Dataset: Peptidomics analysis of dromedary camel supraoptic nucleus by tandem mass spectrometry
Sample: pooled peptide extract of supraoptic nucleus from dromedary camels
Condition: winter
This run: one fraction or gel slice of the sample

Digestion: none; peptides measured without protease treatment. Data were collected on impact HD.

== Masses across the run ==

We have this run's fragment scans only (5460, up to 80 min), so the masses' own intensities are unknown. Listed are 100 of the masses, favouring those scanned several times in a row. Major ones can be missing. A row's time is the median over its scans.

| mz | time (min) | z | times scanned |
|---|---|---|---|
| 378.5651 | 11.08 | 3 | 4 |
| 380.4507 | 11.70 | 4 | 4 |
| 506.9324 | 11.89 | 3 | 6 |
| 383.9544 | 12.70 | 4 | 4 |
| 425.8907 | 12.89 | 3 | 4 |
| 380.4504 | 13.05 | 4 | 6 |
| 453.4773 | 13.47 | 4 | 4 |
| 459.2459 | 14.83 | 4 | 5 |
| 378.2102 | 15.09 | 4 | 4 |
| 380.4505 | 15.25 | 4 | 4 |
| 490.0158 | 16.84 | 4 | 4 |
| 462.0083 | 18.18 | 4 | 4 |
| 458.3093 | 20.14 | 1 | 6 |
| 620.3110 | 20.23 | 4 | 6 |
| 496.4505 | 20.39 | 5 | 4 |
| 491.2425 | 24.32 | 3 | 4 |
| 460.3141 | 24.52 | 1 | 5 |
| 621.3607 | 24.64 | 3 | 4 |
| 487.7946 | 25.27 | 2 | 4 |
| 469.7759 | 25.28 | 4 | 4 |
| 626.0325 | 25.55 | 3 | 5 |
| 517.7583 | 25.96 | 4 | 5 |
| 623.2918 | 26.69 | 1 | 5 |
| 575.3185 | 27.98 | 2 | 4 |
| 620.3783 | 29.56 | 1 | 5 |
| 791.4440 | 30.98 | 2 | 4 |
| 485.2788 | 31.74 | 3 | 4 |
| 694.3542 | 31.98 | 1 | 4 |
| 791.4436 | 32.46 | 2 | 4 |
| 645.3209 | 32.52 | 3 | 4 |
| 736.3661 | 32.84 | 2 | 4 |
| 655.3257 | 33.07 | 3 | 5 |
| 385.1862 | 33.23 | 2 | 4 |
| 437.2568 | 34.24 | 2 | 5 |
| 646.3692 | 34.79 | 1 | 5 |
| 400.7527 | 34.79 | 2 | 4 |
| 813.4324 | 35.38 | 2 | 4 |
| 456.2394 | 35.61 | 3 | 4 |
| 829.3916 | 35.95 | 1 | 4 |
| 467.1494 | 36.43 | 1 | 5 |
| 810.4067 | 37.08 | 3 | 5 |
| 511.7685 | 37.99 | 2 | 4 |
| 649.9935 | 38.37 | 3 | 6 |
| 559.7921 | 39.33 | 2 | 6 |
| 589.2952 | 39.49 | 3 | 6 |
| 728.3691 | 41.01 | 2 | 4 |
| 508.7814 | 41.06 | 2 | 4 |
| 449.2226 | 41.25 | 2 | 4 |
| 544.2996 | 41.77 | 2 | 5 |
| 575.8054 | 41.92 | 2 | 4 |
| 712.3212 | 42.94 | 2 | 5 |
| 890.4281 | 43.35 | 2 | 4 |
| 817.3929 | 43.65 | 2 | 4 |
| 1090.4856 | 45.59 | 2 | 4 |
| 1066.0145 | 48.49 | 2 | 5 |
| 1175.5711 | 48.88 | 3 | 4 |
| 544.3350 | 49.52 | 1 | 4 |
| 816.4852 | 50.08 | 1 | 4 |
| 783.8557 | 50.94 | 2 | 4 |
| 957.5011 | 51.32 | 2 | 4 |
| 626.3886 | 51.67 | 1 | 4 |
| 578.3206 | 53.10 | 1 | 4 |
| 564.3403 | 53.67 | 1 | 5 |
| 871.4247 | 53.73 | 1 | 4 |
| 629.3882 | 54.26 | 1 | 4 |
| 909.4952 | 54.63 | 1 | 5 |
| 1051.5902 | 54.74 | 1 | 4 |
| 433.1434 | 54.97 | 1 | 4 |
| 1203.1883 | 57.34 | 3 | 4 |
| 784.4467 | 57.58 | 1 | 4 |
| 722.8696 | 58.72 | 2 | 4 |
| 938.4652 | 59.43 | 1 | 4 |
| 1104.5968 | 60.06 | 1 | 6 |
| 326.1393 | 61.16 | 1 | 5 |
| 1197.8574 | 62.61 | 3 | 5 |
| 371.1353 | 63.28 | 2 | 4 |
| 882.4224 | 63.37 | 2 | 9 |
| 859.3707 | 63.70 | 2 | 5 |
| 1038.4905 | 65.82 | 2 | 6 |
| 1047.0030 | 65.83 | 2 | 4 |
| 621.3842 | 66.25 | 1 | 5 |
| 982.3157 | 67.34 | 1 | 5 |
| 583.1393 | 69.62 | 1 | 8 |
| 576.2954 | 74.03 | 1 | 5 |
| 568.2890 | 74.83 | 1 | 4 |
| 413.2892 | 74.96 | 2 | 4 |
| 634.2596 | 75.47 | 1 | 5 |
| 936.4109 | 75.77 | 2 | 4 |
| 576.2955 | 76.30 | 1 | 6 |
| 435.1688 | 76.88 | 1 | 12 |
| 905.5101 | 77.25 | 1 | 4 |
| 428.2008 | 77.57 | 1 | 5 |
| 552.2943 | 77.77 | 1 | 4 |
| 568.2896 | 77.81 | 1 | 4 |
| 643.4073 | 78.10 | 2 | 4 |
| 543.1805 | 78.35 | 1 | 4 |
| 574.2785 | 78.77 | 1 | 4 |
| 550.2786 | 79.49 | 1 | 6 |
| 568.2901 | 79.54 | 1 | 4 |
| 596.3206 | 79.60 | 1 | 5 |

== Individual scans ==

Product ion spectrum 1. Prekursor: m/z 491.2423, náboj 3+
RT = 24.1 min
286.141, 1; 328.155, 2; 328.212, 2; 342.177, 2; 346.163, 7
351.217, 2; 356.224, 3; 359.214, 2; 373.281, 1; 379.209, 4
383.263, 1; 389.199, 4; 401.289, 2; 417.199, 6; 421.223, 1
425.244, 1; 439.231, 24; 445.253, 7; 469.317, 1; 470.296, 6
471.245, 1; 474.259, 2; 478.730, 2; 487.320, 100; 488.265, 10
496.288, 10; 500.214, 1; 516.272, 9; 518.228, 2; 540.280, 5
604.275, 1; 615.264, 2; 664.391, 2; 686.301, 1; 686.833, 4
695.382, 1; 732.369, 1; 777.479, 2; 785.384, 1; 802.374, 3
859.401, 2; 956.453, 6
Peptide candidates: {"VAAHHPGDFTPSVH": "99%"}
Assignments:
mz,ion
439.231,y4
516.272,b5
346.163,internal-AHH
417.199,internal-AAHH
956.453,y9
540.280,y5
379.209,b4
686.833,y13^2
802.374,y7
518.228,internal-PGDFT
351.217,a4
859.401,y8
342.177,y3
478.730,y9^2
286.141,internal-TPS
421.223,y4-H2O
785.384,b8

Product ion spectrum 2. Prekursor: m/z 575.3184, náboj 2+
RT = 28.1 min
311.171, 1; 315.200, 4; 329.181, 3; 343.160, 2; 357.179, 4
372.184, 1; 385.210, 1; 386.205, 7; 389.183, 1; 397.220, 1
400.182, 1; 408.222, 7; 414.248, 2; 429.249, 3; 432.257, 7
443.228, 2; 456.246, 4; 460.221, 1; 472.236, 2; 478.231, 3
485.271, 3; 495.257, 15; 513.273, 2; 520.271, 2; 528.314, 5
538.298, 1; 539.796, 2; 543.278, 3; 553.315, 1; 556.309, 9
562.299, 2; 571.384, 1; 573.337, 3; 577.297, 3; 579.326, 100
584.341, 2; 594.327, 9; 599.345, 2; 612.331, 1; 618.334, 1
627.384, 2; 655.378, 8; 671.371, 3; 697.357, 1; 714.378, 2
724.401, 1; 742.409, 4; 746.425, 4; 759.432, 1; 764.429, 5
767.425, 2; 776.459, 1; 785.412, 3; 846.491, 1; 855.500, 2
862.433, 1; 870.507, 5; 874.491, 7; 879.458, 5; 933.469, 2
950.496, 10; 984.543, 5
Peptide candidates: {"AKADGIVSKNF": "99%"}
Assignments:
mz,ion
495.257,y4
950.496,y9
556.309,b6
594.327,y5
655.378,b7
408.222,y3
386.205,b4
870.507,b9
984.543,b10
764.429,y7
528.314,a6
879.458,y8
746.425,y7-H2O
357.179,internal-ADGI
742.409,b8
577.297,y5-NH3
478.231,y4-NH3
429.249,internal-VSKN
627.384,a7
443.228,b5
539.796,y10^2
933.469,y9-NH3
862.433,y8-NH3
724.401,b8-H2O
385.210,internal-DGIV
538.298,b6-H2O

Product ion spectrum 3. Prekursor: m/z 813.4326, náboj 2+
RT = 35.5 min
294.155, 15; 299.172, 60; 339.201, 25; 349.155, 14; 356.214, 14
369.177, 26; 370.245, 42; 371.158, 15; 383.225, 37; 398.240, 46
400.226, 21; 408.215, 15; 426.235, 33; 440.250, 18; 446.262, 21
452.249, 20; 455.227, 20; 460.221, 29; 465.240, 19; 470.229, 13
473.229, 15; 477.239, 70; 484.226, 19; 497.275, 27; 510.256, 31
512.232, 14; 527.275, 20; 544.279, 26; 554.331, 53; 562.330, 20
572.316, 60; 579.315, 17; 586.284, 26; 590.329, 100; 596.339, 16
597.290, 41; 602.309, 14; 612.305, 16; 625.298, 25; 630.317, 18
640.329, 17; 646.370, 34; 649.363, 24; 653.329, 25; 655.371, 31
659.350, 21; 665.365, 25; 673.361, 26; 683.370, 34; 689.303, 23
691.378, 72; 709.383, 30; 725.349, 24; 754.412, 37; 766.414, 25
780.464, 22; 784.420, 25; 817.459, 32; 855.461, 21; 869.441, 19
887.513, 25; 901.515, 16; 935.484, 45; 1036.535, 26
Peptide candidates: {"FSNKITPIQSKEAY": "99%"}
Assignments:
mz,ion
590.329,b5
691.378,b6
477.239,b4
572.316,b5-H2O
554.331,internal-PIQSK
935.484,y8
597.290,y5
683.370,internal-PIQSKE
426.235,internal-PIQS
510.256,y4
460.221,b4-NH3
1036.535,y9
673.361,b6-H2O
339.201,internal-PIQ
725.349,y6
440.250,internal-TPIQ
901.515,b8
349.155,b3

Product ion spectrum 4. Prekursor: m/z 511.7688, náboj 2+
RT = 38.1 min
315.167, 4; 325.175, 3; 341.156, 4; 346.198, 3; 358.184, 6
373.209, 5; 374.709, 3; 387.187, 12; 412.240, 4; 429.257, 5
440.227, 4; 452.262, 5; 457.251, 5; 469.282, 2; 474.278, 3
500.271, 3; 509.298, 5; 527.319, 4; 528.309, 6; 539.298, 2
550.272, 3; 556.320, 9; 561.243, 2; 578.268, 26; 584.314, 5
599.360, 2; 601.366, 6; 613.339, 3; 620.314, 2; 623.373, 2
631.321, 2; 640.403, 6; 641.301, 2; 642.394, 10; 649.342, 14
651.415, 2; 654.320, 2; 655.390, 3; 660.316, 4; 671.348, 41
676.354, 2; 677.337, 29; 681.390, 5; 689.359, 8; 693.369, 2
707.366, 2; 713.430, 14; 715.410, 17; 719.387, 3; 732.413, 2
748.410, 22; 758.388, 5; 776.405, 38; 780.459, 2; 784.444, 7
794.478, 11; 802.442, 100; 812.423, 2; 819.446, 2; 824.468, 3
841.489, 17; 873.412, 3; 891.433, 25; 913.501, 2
Peptide candidates: {"GYSNRVVDL": "99%"}
Assignments:
mz,ion
802.442,y7
776.405,b7
677.337,b6
578.268,b5
891.433,b8
748.410,a7
715.410,y6
649.342,a6
601.366,y5
358.184,internal-SNR
457.251,internal-SNRV
758.388,b7-H2O
660.316,b6-NH3
550.272,a5
346.198,y3
561.243,b5-NH3

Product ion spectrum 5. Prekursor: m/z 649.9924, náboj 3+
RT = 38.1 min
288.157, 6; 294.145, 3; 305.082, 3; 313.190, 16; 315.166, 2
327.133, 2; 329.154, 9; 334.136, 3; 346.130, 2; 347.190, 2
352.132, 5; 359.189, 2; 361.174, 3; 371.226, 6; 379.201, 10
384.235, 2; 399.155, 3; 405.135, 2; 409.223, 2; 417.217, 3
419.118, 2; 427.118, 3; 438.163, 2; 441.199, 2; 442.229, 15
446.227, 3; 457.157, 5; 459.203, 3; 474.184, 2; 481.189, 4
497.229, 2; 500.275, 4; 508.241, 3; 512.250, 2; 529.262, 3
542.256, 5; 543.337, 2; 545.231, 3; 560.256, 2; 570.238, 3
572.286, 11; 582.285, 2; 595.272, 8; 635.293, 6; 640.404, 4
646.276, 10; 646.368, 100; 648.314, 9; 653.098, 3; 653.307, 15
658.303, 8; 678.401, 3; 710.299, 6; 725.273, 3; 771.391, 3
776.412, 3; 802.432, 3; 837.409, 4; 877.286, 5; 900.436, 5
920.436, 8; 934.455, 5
Peptide candidates: {"IAQESEIEKPIDSETKM": "99%"}
Assignments:
mz,ion
313.190,b3
442.229,b4
379.201,y3
920.436,y8
658.303,b6
595.272,y5
710.299,y6
371.226,internal-IEK
900.436,b8
446.227,internal-SETK
529.262,b5
508.241,y4
771.391,b7
474.184,internal-QESE
359.189,internal-ETK

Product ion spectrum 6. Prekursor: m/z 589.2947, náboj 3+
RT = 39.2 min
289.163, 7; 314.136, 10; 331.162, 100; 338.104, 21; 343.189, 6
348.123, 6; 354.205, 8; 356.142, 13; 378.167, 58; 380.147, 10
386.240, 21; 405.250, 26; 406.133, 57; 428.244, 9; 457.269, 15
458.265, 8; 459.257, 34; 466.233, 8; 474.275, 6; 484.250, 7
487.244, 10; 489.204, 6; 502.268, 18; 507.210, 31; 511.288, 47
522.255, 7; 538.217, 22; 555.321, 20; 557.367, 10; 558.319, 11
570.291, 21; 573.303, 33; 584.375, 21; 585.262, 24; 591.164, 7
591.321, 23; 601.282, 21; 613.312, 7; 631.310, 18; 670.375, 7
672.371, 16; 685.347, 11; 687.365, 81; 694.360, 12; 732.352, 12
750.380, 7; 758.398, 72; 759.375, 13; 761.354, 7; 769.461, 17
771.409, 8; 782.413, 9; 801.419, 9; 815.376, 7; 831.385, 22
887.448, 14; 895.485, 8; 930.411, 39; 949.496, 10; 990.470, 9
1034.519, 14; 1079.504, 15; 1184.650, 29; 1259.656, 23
Peptide candidates: {"TFEEPKFEAVEKPQS": "99%"}
Assignments:
mz,ion
331.162,y3
687.365,y6
758.398,y7
378.167,b3
459.257,y4
573.303,y10-NH3^2
507.210,b4
1259.656,y11
570.291,y5-H2O
502.268,internal-EPKF
672.371,internal-PKFEAV
1079.504,b9
887.448,y8
1034.519,y9
759.375,y13^2
732.352,b6
314.136,y3-NH3
990.470,b8-H2O
750.380,y13-H2O^2
489.204,b4-H2O

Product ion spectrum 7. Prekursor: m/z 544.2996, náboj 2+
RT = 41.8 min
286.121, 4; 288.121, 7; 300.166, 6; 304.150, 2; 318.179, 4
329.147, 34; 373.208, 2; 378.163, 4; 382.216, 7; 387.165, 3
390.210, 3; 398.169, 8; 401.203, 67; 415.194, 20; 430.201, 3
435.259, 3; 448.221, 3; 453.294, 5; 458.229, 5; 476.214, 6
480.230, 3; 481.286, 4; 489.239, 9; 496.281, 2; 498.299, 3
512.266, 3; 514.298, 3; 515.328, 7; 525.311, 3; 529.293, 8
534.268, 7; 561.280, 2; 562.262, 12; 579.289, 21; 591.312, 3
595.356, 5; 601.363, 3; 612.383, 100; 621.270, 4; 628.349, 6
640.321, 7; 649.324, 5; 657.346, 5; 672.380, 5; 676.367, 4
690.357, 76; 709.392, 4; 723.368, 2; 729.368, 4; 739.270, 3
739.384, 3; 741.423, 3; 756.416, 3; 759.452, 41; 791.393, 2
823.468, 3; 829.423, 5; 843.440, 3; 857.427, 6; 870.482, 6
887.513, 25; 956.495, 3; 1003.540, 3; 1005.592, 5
Peptide candidates: {"AEQFPRQVL": "99%"}
Assignments:
mz,ion
612.383,y5
759.452,y6
329.147,b3
887.513,y7
515.328,y4
476.214,b4
857.427,b7
870.482,y7-NH3
595.356,y5-NH3
481.286,internal-PRQV
729.368,b6
956.495,b8
498.299,y4-NH3
448.221,a4

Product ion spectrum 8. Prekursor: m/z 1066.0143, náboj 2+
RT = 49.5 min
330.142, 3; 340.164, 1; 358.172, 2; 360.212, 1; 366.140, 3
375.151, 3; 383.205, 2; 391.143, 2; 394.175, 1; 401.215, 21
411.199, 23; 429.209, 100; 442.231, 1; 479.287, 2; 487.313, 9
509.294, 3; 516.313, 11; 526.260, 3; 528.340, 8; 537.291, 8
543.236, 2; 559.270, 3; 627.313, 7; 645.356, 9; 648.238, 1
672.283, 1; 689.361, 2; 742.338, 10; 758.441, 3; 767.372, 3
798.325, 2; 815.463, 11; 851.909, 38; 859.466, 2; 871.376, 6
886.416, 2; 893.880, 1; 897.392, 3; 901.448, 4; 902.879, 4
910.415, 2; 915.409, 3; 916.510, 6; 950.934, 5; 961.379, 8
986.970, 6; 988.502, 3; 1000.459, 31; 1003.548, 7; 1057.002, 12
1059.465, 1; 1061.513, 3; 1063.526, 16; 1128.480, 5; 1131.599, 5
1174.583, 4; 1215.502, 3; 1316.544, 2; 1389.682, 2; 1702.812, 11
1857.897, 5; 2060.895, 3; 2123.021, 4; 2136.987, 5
Peptide candidates: {"ASGGGVPTDEEQSTGLEREVL": "99%"}
Assignments:
mz,ion
429.209,b6
851.909,y15^2
1000.459,b20^2
411.199,b6-H2O
401.215,a6
1057.002,precursor-H2O^2
516.313,y4
815.463,y7
1702.812,y15
742.338,b9
645.356,y5
1003.548,y9
627.313,b8
916.510,y8
986.970,y19^2
871.376,b10
950.934,b19^2
1131.599,y10
1128.480,b12
901.448,y16^2
758.441,y6
330.142,b5
1215.502,b13
526.260,b7
886.416,b18^2
1316.544,b14
1389.682,y12
360.212,y3

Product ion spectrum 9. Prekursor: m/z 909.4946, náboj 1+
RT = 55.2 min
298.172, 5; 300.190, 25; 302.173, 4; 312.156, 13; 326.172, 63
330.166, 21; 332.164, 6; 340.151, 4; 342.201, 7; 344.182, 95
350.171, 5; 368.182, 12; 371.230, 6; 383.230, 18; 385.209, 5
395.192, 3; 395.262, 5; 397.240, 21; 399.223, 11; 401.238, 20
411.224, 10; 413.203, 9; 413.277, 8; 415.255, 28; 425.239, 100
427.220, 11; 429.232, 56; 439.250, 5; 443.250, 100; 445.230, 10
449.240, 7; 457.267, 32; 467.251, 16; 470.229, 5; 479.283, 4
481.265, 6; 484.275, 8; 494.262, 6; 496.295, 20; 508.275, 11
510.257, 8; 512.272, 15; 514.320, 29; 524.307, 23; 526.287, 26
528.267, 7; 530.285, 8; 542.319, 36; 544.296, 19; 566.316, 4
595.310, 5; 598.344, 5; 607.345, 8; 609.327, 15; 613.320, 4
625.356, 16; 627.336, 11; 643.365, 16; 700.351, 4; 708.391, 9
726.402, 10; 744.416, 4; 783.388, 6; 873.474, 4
Peptide candidates: {"IETVVTTF": "90%", "LDTIVTTF": "10%"}
Different peptides fit this precursor.
Assignments, assuming the first:
mz,ion
443.250,b4
425.239,b4-H2O
344.182,b3
429.232,internal-ETVV
542.319,b5
514.320,a5
415.255,a4
300.190,internal-TVV
524.307,b5-H2O
330.166,internal-ETV
401.238,internal-TVVT
625.356,b6-H2O
643.365,b6
467.251,y4
312.156,internal-ETV-H2O
368.182,y3
726.402,b7-H2O
449.240,y4-H2O
350.171,y3-H2O
744.416,b7
566.316,y5
302.173,internal-VTT

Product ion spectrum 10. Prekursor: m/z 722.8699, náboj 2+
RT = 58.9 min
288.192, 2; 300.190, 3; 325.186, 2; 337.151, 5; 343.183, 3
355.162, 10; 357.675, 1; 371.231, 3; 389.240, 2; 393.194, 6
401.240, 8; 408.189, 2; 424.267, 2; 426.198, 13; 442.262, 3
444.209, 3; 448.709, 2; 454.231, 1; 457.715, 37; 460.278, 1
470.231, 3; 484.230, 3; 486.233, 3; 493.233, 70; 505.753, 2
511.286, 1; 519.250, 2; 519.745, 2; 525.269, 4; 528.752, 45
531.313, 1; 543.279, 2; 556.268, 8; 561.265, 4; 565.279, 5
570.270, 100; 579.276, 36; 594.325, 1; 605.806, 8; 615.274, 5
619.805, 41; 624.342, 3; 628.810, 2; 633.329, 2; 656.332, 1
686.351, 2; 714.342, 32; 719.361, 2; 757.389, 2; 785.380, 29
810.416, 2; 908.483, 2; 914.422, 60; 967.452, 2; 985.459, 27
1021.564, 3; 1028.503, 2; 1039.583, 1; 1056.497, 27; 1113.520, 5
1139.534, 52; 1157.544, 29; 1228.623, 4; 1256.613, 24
Peptide candidates: {"(ac)-SAEREVAEAATVVA": "99%"}
Assignments:
mz,ion
570.270,b11-H2O^2
493.233,b9^2
914.422,b8
1139.534,b11-H2O
528.752,b10^2
619.805,b12-H2O^2
457.715,b8^2
579.276,b11^2
714.342,b6
1157.544,b11
785.380,b7
985.459,b9
1056.497,b10
1256.613,b12
393.194,b7^2
615.274,b5
1228.623,a12
442.262,y5-H2O
371.231,y4-H2O
486.233,b4
300.190,internal-TVV
484.230,b9-H2O^2
519.745,b10-H2O^2
389.240,y4
288.192,y3
1028.503,a10
757.389,a7
967.452,b9-H2O
686.351,a6
448.709,b8-H2O^2
628.810,b12^2
531.313,y6
460.278,y5

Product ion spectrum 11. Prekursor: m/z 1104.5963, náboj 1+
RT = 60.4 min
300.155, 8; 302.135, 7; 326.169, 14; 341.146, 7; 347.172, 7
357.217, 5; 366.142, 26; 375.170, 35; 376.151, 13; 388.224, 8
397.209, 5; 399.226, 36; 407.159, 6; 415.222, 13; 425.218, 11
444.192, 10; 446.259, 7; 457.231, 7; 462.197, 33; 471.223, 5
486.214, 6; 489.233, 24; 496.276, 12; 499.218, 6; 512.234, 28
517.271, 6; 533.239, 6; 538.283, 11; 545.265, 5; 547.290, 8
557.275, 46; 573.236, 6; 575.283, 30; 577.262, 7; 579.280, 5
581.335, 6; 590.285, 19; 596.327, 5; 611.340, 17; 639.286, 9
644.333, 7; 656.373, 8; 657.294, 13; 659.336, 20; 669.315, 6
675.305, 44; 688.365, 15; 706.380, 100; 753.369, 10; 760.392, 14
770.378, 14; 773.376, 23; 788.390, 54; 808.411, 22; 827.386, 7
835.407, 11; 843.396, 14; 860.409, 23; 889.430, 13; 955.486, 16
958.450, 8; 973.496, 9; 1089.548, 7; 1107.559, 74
Peptide candidates: {"AVVEPYNSIL": "99%"}
Assignments:
mz,ion
706.380,y6
399.226,b4
462.197,internal-PYNS
575.283,internal-PYNSI
489.233,internal-VEPY
860.409,b8
773.376,b7
659.336,b6
955.486,b9-H2O
688.365,y6-H2O
326.169,internal-VEP
843.396,b8-NH3
496.276,b5
835.407,y7
973.496,b9
446.259,y4

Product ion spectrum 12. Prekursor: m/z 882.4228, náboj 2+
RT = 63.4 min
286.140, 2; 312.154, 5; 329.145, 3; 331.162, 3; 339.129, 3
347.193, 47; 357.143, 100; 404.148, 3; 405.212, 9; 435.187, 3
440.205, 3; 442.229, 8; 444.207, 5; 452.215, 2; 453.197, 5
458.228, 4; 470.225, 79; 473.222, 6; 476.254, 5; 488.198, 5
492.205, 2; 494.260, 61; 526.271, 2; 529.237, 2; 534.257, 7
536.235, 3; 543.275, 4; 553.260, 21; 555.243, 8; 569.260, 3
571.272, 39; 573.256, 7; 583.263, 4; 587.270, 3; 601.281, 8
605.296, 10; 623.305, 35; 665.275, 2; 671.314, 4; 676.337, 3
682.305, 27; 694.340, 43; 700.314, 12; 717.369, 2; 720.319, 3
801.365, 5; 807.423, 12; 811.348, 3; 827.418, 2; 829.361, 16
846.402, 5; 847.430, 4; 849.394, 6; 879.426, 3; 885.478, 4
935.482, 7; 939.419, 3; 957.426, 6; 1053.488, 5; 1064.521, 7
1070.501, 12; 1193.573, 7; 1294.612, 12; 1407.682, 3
Peptide candidates: {"(ac)-ADQLTEEQIAEFKEA": "99%"}
Assignments:
mz,ion
357.143,b3
470.225,b4
494.260,y4
347.193,y3
694.340,y6
571.272,b5
623.305,y5
682.305,b6-H2O
553.260,b5-H2O
829.361,b7
700.314,b6
1070.501,b9
1294.612,y11
807.423,y7
605.296,y5-H2O
405.212,internal-EFK
442.229,a4
1193.573,y10
534.257,internal-EFKE
935.482,y8
1064.521,y9
957.426,b8
473.222,internal-LTEE
488.198,internal-TEEQ
801.365,a7
453.197,b4-NH3
476.254,y4-H2O
458.228,internal-DQLT
543.275,a5
329.145,a3
676.337,y6-H2O
811.348,b7-H2O
339.129,b3-H2O
452.215,b4-H2O

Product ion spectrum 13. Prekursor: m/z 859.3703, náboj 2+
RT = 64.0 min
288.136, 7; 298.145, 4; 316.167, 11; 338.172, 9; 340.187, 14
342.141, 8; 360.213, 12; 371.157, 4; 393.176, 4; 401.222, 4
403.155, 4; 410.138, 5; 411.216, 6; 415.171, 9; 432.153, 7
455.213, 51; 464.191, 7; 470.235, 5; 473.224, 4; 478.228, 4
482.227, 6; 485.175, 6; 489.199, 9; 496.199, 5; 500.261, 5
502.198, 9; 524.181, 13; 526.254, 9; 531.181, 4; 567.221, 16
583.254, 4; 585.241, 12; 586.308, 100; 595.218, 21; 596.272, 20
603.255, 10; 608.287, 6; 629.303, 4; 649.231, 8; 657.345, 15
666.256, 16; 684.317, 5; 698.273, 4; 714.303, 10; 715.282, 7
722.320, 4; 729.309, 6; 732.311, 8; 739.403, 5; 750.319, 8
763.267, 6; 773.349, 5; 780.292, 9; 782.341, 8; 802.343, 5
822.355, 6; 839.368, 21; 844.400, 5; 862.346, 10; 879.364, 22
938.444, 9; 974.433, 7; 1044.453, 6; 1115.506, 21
Peptide candidates: {"YDMNAANVGWNGSTFA": "99%"}
Assignments:
mz,ion
879.364,b8
595.218,b5
839.368,y8
596.272,y6
567.221,a5
666.256,b6
524.181,b4
862.346,b8-NH3
338.172,y3
938.444,y9
415.171,internal-GWNG
780.292,b7
649.231,b6-NH3
782.341,y7
432.153,internal-DMNA
482.227,y5
763.267,b7-NH3
822.355,y8-NH3
410.138,b3
393.176,internal-GSTF

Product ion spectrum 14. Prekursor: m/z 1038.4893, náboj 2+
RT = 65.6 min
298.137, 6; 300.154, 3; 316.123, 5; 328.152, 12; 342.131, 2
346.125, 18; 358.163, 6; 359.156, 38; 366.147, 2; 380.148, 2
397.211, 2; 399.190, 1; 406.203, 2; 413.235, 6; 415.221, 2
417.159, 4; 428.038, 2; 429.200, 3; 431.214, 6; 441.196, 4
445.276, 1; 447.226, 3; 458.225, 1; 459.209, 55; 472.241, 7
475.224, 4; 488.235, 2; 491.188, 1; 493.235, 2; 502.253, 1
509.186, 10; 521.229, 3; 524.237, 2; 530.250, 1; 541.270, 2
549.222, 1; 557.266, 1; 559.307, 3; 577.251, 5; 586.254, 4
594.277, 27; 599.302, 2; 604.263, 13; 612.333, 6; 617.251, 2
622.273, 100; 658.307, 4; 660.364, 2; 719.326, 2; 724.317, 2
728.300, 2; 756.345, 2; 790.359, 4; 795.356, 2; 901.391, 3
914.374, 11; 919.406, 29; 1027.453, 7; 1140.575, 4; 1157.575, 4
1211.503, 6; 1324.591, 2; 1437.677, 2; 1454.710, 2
Peptide candidates: {"TDELYPAEPEAEATEGEIL-(amid)": "90%"}
Assignments:
mz,ion
622.273,b5
459.209,b4
359.156,internal-ATEG
919.406,b8
594.277,a5
346.125,b3
604.263,b5-H2O
431.214,a4
358.163,internal-DEL
790.359,b7
441.196,b4-H2O
417.159,internal-TEGE
1157.575,y11
901.391,b8-H2O
300.154,internal-GEI
559.307,y5
521.229,internal-DELY
429.200,internal-EGEI
719.326,b6
660.364,y6
524.237,internal-PAEPE
1454.710,y14

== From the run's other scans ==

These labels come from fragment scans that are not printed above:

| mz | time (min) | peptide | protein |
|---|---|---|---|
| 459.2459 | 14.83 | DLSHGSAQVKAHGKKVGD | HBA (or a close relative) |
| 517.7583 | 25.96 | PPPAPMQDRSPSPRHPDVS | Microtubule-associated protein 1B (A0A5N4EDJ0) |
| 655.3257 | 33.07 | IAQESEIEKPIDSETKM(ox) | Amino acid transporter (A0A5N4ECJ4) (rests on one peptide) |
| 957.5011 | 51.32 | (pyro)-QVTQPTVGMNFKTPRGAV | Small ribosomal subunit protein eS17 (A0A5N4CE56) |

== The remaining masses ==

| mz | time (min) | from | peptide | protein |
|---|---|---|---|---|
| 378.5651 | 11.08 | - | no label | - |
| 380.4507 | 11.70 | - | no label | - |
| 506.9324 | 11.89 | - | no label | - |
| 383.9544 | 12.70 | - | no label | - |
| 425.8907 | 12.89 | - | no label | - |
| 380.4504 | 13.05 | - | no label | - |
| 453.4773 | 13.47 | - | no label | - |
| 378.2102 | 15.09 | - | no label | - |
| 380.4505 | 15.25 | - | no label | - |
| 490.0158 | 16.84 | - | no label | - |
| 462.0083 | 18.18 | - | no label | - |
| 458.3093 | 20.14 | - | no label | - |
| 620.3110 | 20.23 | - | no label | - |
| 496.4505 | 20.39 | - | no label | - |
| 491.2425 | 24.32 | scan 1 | VAAHHPGDFTPSVH | HBA (or a close relative) |
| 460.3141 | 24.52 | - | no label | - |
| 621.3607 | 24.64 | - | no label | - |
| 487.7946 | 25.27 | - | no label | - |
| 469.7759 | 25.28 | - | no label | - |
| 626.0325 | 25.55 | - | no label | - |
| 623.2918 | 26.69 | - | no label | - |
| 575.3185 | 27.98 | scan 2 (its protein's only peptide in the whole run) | AKADGIVSKNF | 40S ribosomal protein S21 (A0A5N4EHS4) (rests on one peptide) |
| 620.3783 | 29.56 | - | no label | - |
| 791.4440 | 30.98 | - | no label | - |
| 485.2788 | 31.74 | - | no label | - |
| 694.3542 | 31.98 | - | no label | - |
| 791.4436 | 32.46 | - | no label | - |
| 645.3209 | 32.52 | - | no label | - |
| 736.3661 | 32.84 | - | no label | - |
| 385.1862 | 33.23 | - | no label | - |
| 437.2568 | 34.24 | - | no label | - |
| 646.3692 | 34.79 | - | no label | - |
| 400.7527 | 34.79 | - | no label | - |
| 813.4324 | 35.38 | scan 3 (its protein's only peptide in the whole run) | FSNKITPIQSKEAY | Adenylate kinase 4 (A0A5N4DCK5) (rests on one peptide) |
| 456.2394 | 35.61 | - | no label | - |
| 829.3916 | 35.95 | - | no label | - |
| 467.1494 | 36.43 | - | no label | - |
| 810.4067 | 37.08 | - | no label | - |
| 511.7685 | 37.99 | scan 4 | GYSNRVVDL | Glyceraldehyde-3-phosphate dehydrogenase (A0A5N4C6U9) |
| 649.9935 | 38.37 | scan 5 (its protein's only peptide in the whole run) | IAQESEIEKPIDSETKM | Amino acid transporter (A0A5N4ECJ4) (rests on one peptide) |
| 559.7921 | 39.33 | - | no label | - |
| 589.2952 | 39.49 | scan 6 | TFEEPKFEAVEKPQS | ATP synthase peripheral stalk subunit F6, mitochondrial (A0A5N4EK76) |
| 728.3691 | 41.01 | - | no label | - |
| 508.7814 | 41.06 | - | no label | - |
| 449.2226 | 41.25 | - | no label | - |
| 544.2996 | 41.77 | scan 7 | AEQFPRQVL | Transcription factor BTF3 (A0A5N4DBM7) |
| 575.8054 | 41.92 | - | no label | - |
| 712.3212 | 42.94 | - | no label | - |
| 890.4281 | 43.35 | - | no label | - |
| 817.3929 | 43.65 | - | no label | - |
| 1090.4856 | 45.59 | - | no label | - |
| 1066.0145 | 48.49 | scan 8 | ASGGGVPTDEEQSTGLEREVL | Cytochrome c oxidase subunit 5B, mitochondrial (A0A5N4CDV7) |
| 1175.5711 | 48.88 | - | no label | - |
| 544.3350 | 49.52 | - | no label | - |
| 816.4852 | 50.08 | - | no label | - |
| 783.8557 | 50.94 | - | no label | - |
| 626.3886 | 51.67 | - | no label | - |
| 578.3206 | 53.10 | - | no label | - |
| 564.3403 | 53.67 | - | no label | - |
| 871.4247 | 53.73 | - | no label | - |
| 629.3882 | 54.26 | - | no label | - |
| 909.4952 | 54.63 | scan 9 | IETVVTTF | Protein S100-A13 (A0A5N4CNP9) |
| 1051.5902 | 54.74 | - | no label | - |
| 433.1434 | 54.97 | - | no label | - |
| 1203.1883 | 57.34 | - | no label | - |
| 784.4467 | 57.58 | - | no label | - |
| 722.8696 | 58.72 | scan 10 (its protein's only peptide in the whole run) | (ac)-SAEREVAEAATVVA | Synaptic vesicle membrane protein VAT-1 homolog (A0A5N4D173) (rests on one peptide) |
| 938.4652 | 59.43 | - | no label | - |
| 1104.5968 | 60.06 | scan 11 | AVVEPYNSIL | Tubulin alpha chain (A0A5N4C9S6) |
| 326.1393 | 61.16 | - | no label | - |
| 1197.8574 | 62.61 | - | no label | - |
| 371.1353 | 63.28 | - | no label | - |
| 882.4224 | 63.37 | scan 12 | (ac)-ADQLTEEQIAEFKEA | Calmodulin-2 B (A0A5N4E0R4) |
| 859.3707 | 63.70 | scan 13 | YDMNAANVGWNGSTFA | Macrophage migration inhibitory factor (A0A5N4C8Q5) |
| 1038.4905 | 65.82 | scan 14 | TDELYPAEPEAEATEGEIL-(amid) | Proenkephalin-A (A0A5N4CBV3) |
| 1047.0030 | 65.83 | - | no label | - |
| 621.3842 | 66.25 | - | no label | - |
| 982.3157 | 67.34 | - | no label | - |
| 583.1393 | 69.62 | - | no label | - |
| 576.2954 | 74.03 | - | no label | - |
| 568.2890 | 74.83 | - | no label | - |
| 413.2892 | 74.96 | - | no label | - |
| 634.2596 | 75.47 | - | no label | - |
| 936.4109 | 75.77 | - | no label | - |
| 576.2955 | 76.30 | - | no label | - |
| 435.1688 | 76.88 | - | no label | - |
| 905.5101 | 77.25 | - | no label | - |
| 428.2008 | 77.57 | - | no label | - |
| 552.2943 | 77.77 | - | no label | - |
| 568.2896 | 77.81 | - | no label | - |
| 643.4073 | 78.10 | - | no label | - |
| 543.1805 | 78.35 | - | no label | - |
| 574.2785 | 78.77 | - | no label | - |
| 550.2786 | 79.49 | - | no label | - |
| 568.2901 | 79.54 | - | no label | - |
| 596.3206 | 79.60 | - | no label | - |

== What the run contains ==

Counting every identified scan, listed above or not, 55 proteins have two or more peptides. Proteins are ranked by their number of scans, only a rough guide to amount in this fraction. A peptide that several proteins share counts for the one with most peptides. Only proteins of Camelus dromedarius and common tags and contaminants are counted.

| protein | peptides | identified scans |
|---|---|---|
| Hemoglobin subunit alpha (HBA, P63106) | 9 | 27 |
| ATP synthase peripheral stalk subunit F6, mitochondrial (Cadr_000001018, A0A5N4EK76) | 5 | 27 |
| Cytochrome c oxidase subunit 5B, mitochondrial (Cadr_000029869, A0A5N4CDV7) | 6 | 25 |
| Microtubule-associated protein (Cadr_000019613, A0A5N4D0Z7) | 7 | 20 |
| Proenkephalin-A (Cadr_000027414, A0A5N4CBV3) | 7 | 20 |
| Glyceraldehyde-3-phosphate dehydrogenase (Cadr_000029373, A0A5N4C6U9) | 5 | 18 |
| Microtubule-associated protein 1B (Cadr_000004268, A0A5N4EDJ0) | 3 | 14 |
| Calmodulin-2 B (Cadr_000006347, A0A5N4E0R4) | 3 | 14 |
| Enolase (Cadr_000013178, A0A5N4DC45) | 8 | 13 |
| Secretogranin-2 (Cadr_000007419, A0A5N4E709) | 5 | 13 |
| Microtubule-associated protein (Cadr_000007145, A0A5N4E6K7) | 5 | 12 |
| Histone H3 (Histone H3, A0A5N4CP29) | 6 | 11 |
| ProSAAS (ProSAAS, A0A5N4C195) | 5 | 11 |
| Solute carrier family 2, facilitated glucose transporter member 1 (Cadr_000013761, A0A5N4DD46) | 3 | 11 |
| Macrophage migration inhibitory factor (Cadr_000028313, A0A5N4C8Q5) | 3 | 10 |
| Tubulin alpha chain (Cadr_000028352, A0A5N4C9S6) | 2 | 9 |
| Secretogranin-3 (Cadr_000005340, A0A5N4E2H9) | 3 | 8 |
| Versican core protein (Cadr_000004367, A0A5N4EBB5) | 2 | 8 |
| Histone H2B (Cadr_000022287, A0A5N4CRF9) | 4 | 7 |
| Claudin-11 (Claudin-11, A0A5N4EK57) | 2 | 7 |
| Histone H3 (Cadr_000019824, A0A5N4D610) | 2 | 7 |
| Beta-synuclein (Cadr_000025806, A0A5N4CLT3) | 2 | 7 |
| Protein S100 (Cadr_000001272, A0A5N4EKZ7) | 2 | 7 |
| Phosphoglycerate kinase (Cadr_000003108, A0A5N4C286) | 4 | 6 |
| Heat shock cognate 71 kDa protein (Cadr_000028839, A0A5N4C878) | 3 | 6 |
| Pyruvate kinase (Cadr_000026320, A0A5N4CF40) | 2 | 6 |
| Adaptin ear-binding coat-associated protein 1 (Cadr_000029325, A0A5N4C5Q2) | 2 | 6 |
| Acyl-CoA-binding protein (Cadr_000006694, A0A5N4E7I5) | 2 | 6 |
| Hemoglobin subunit beta (HBB, P68231) | 5 | 5 |
| Clathrin coat assembly protein AP180 (Cadr_000009975, A0A5N4DX53) | 3 | 5 |
| Malate dehydrogenase (Cadr_000023726, A0A5N4CXG3) | 3 | 5 |
| Large ribosomal subunit protein P2 (Cadr_000006037, A0A5N4E0Y7) | 2 | 5 |
| Small ribosomal subunit protein eS17 (Cadr_000026131, A0A5N4CE56) | 2 | 5 |
| Microtubule-associated protein 4 (Cadr_000020284, A0A5N4D0H6) | 3 | 4 |
| Apolipoprotein C-II (APOC2, P0DOC1) | 2 | 4 |
| Calpastatin (Cadr_000004424, A0A5N4EBZ4) | 2 | 4 |
| Rab GDP dissociation inhibitor (Cadr_000002464, A0A5N4C2A3) | 2 | 4 |
| Glutamine synthetase (Cadr_000024262, A0A5N4CNZ8) | 2 | 4 |
| Malate dehydrogenase (Cadr_000018231, A0A5N4D7Q9) | 2 | 4 |
| Protein lifeguard 2 (Cadr_000016870, A0A5N4DGW6) | 2 | 4 |
| GTP-binding nuclear protein Ran (Cadr_000027854, A0A5N4CAC6) | 2 | 4 |
| Neurogranin (Cadr_000028791, A0A5N4C784) | 2 | 4 |
| ceramidase (Cadr_000026560, A0A5N4CFI8) | 2 | 4 |
| Protein S100 (Cadr_000024812, A0A5N4CPZ2) | 2 | 4 |
| 2',3'-cyclic-nucleotide 3'-phosphodiesterase (Cadr_000019595, A0A5N4D494) | 3 | 3 |
| Endoplasmic reticulum chaperone BIP (Cadr_000016237, A0A5N4E8L1) | 2 | 3 |
| Secretogranin-1 (Cadr_000021421, A0A5N4CV86) | 2 | 3 |
| Fructose-bisphosphate aldolase (Cadr_000023894, A0A5N4CX23) | 2 | 3 |
| Peroxiredoxin-like 2A (Cadr_000009044, A0A5N4DKZ2) | 2 | 3 |
| Peroxiredoxin-6 (Cadr_000024370, A0A5N4CNM0) | 2 | 3 |
| Transcription factor BTF3 (Cadr_000013908, A0A5N4DBM7) | 2 | 3 |
| Protein S100-A13 (Cadr_000024772, A0A5N4CNP9) | 2 | 3 |
| Cytosol aminopeptidase (Cadr_000002220, A0A5N4EF31) | 2 | 2 |
| Elongation factor 1-alpha (Cadr_000030707, A0A5N4BZH2) | 2 | 2 |
| Tripeptidyl-peptidase 1 (Cadr_000015021, A0A5N4DMU0) | 2 | 2 |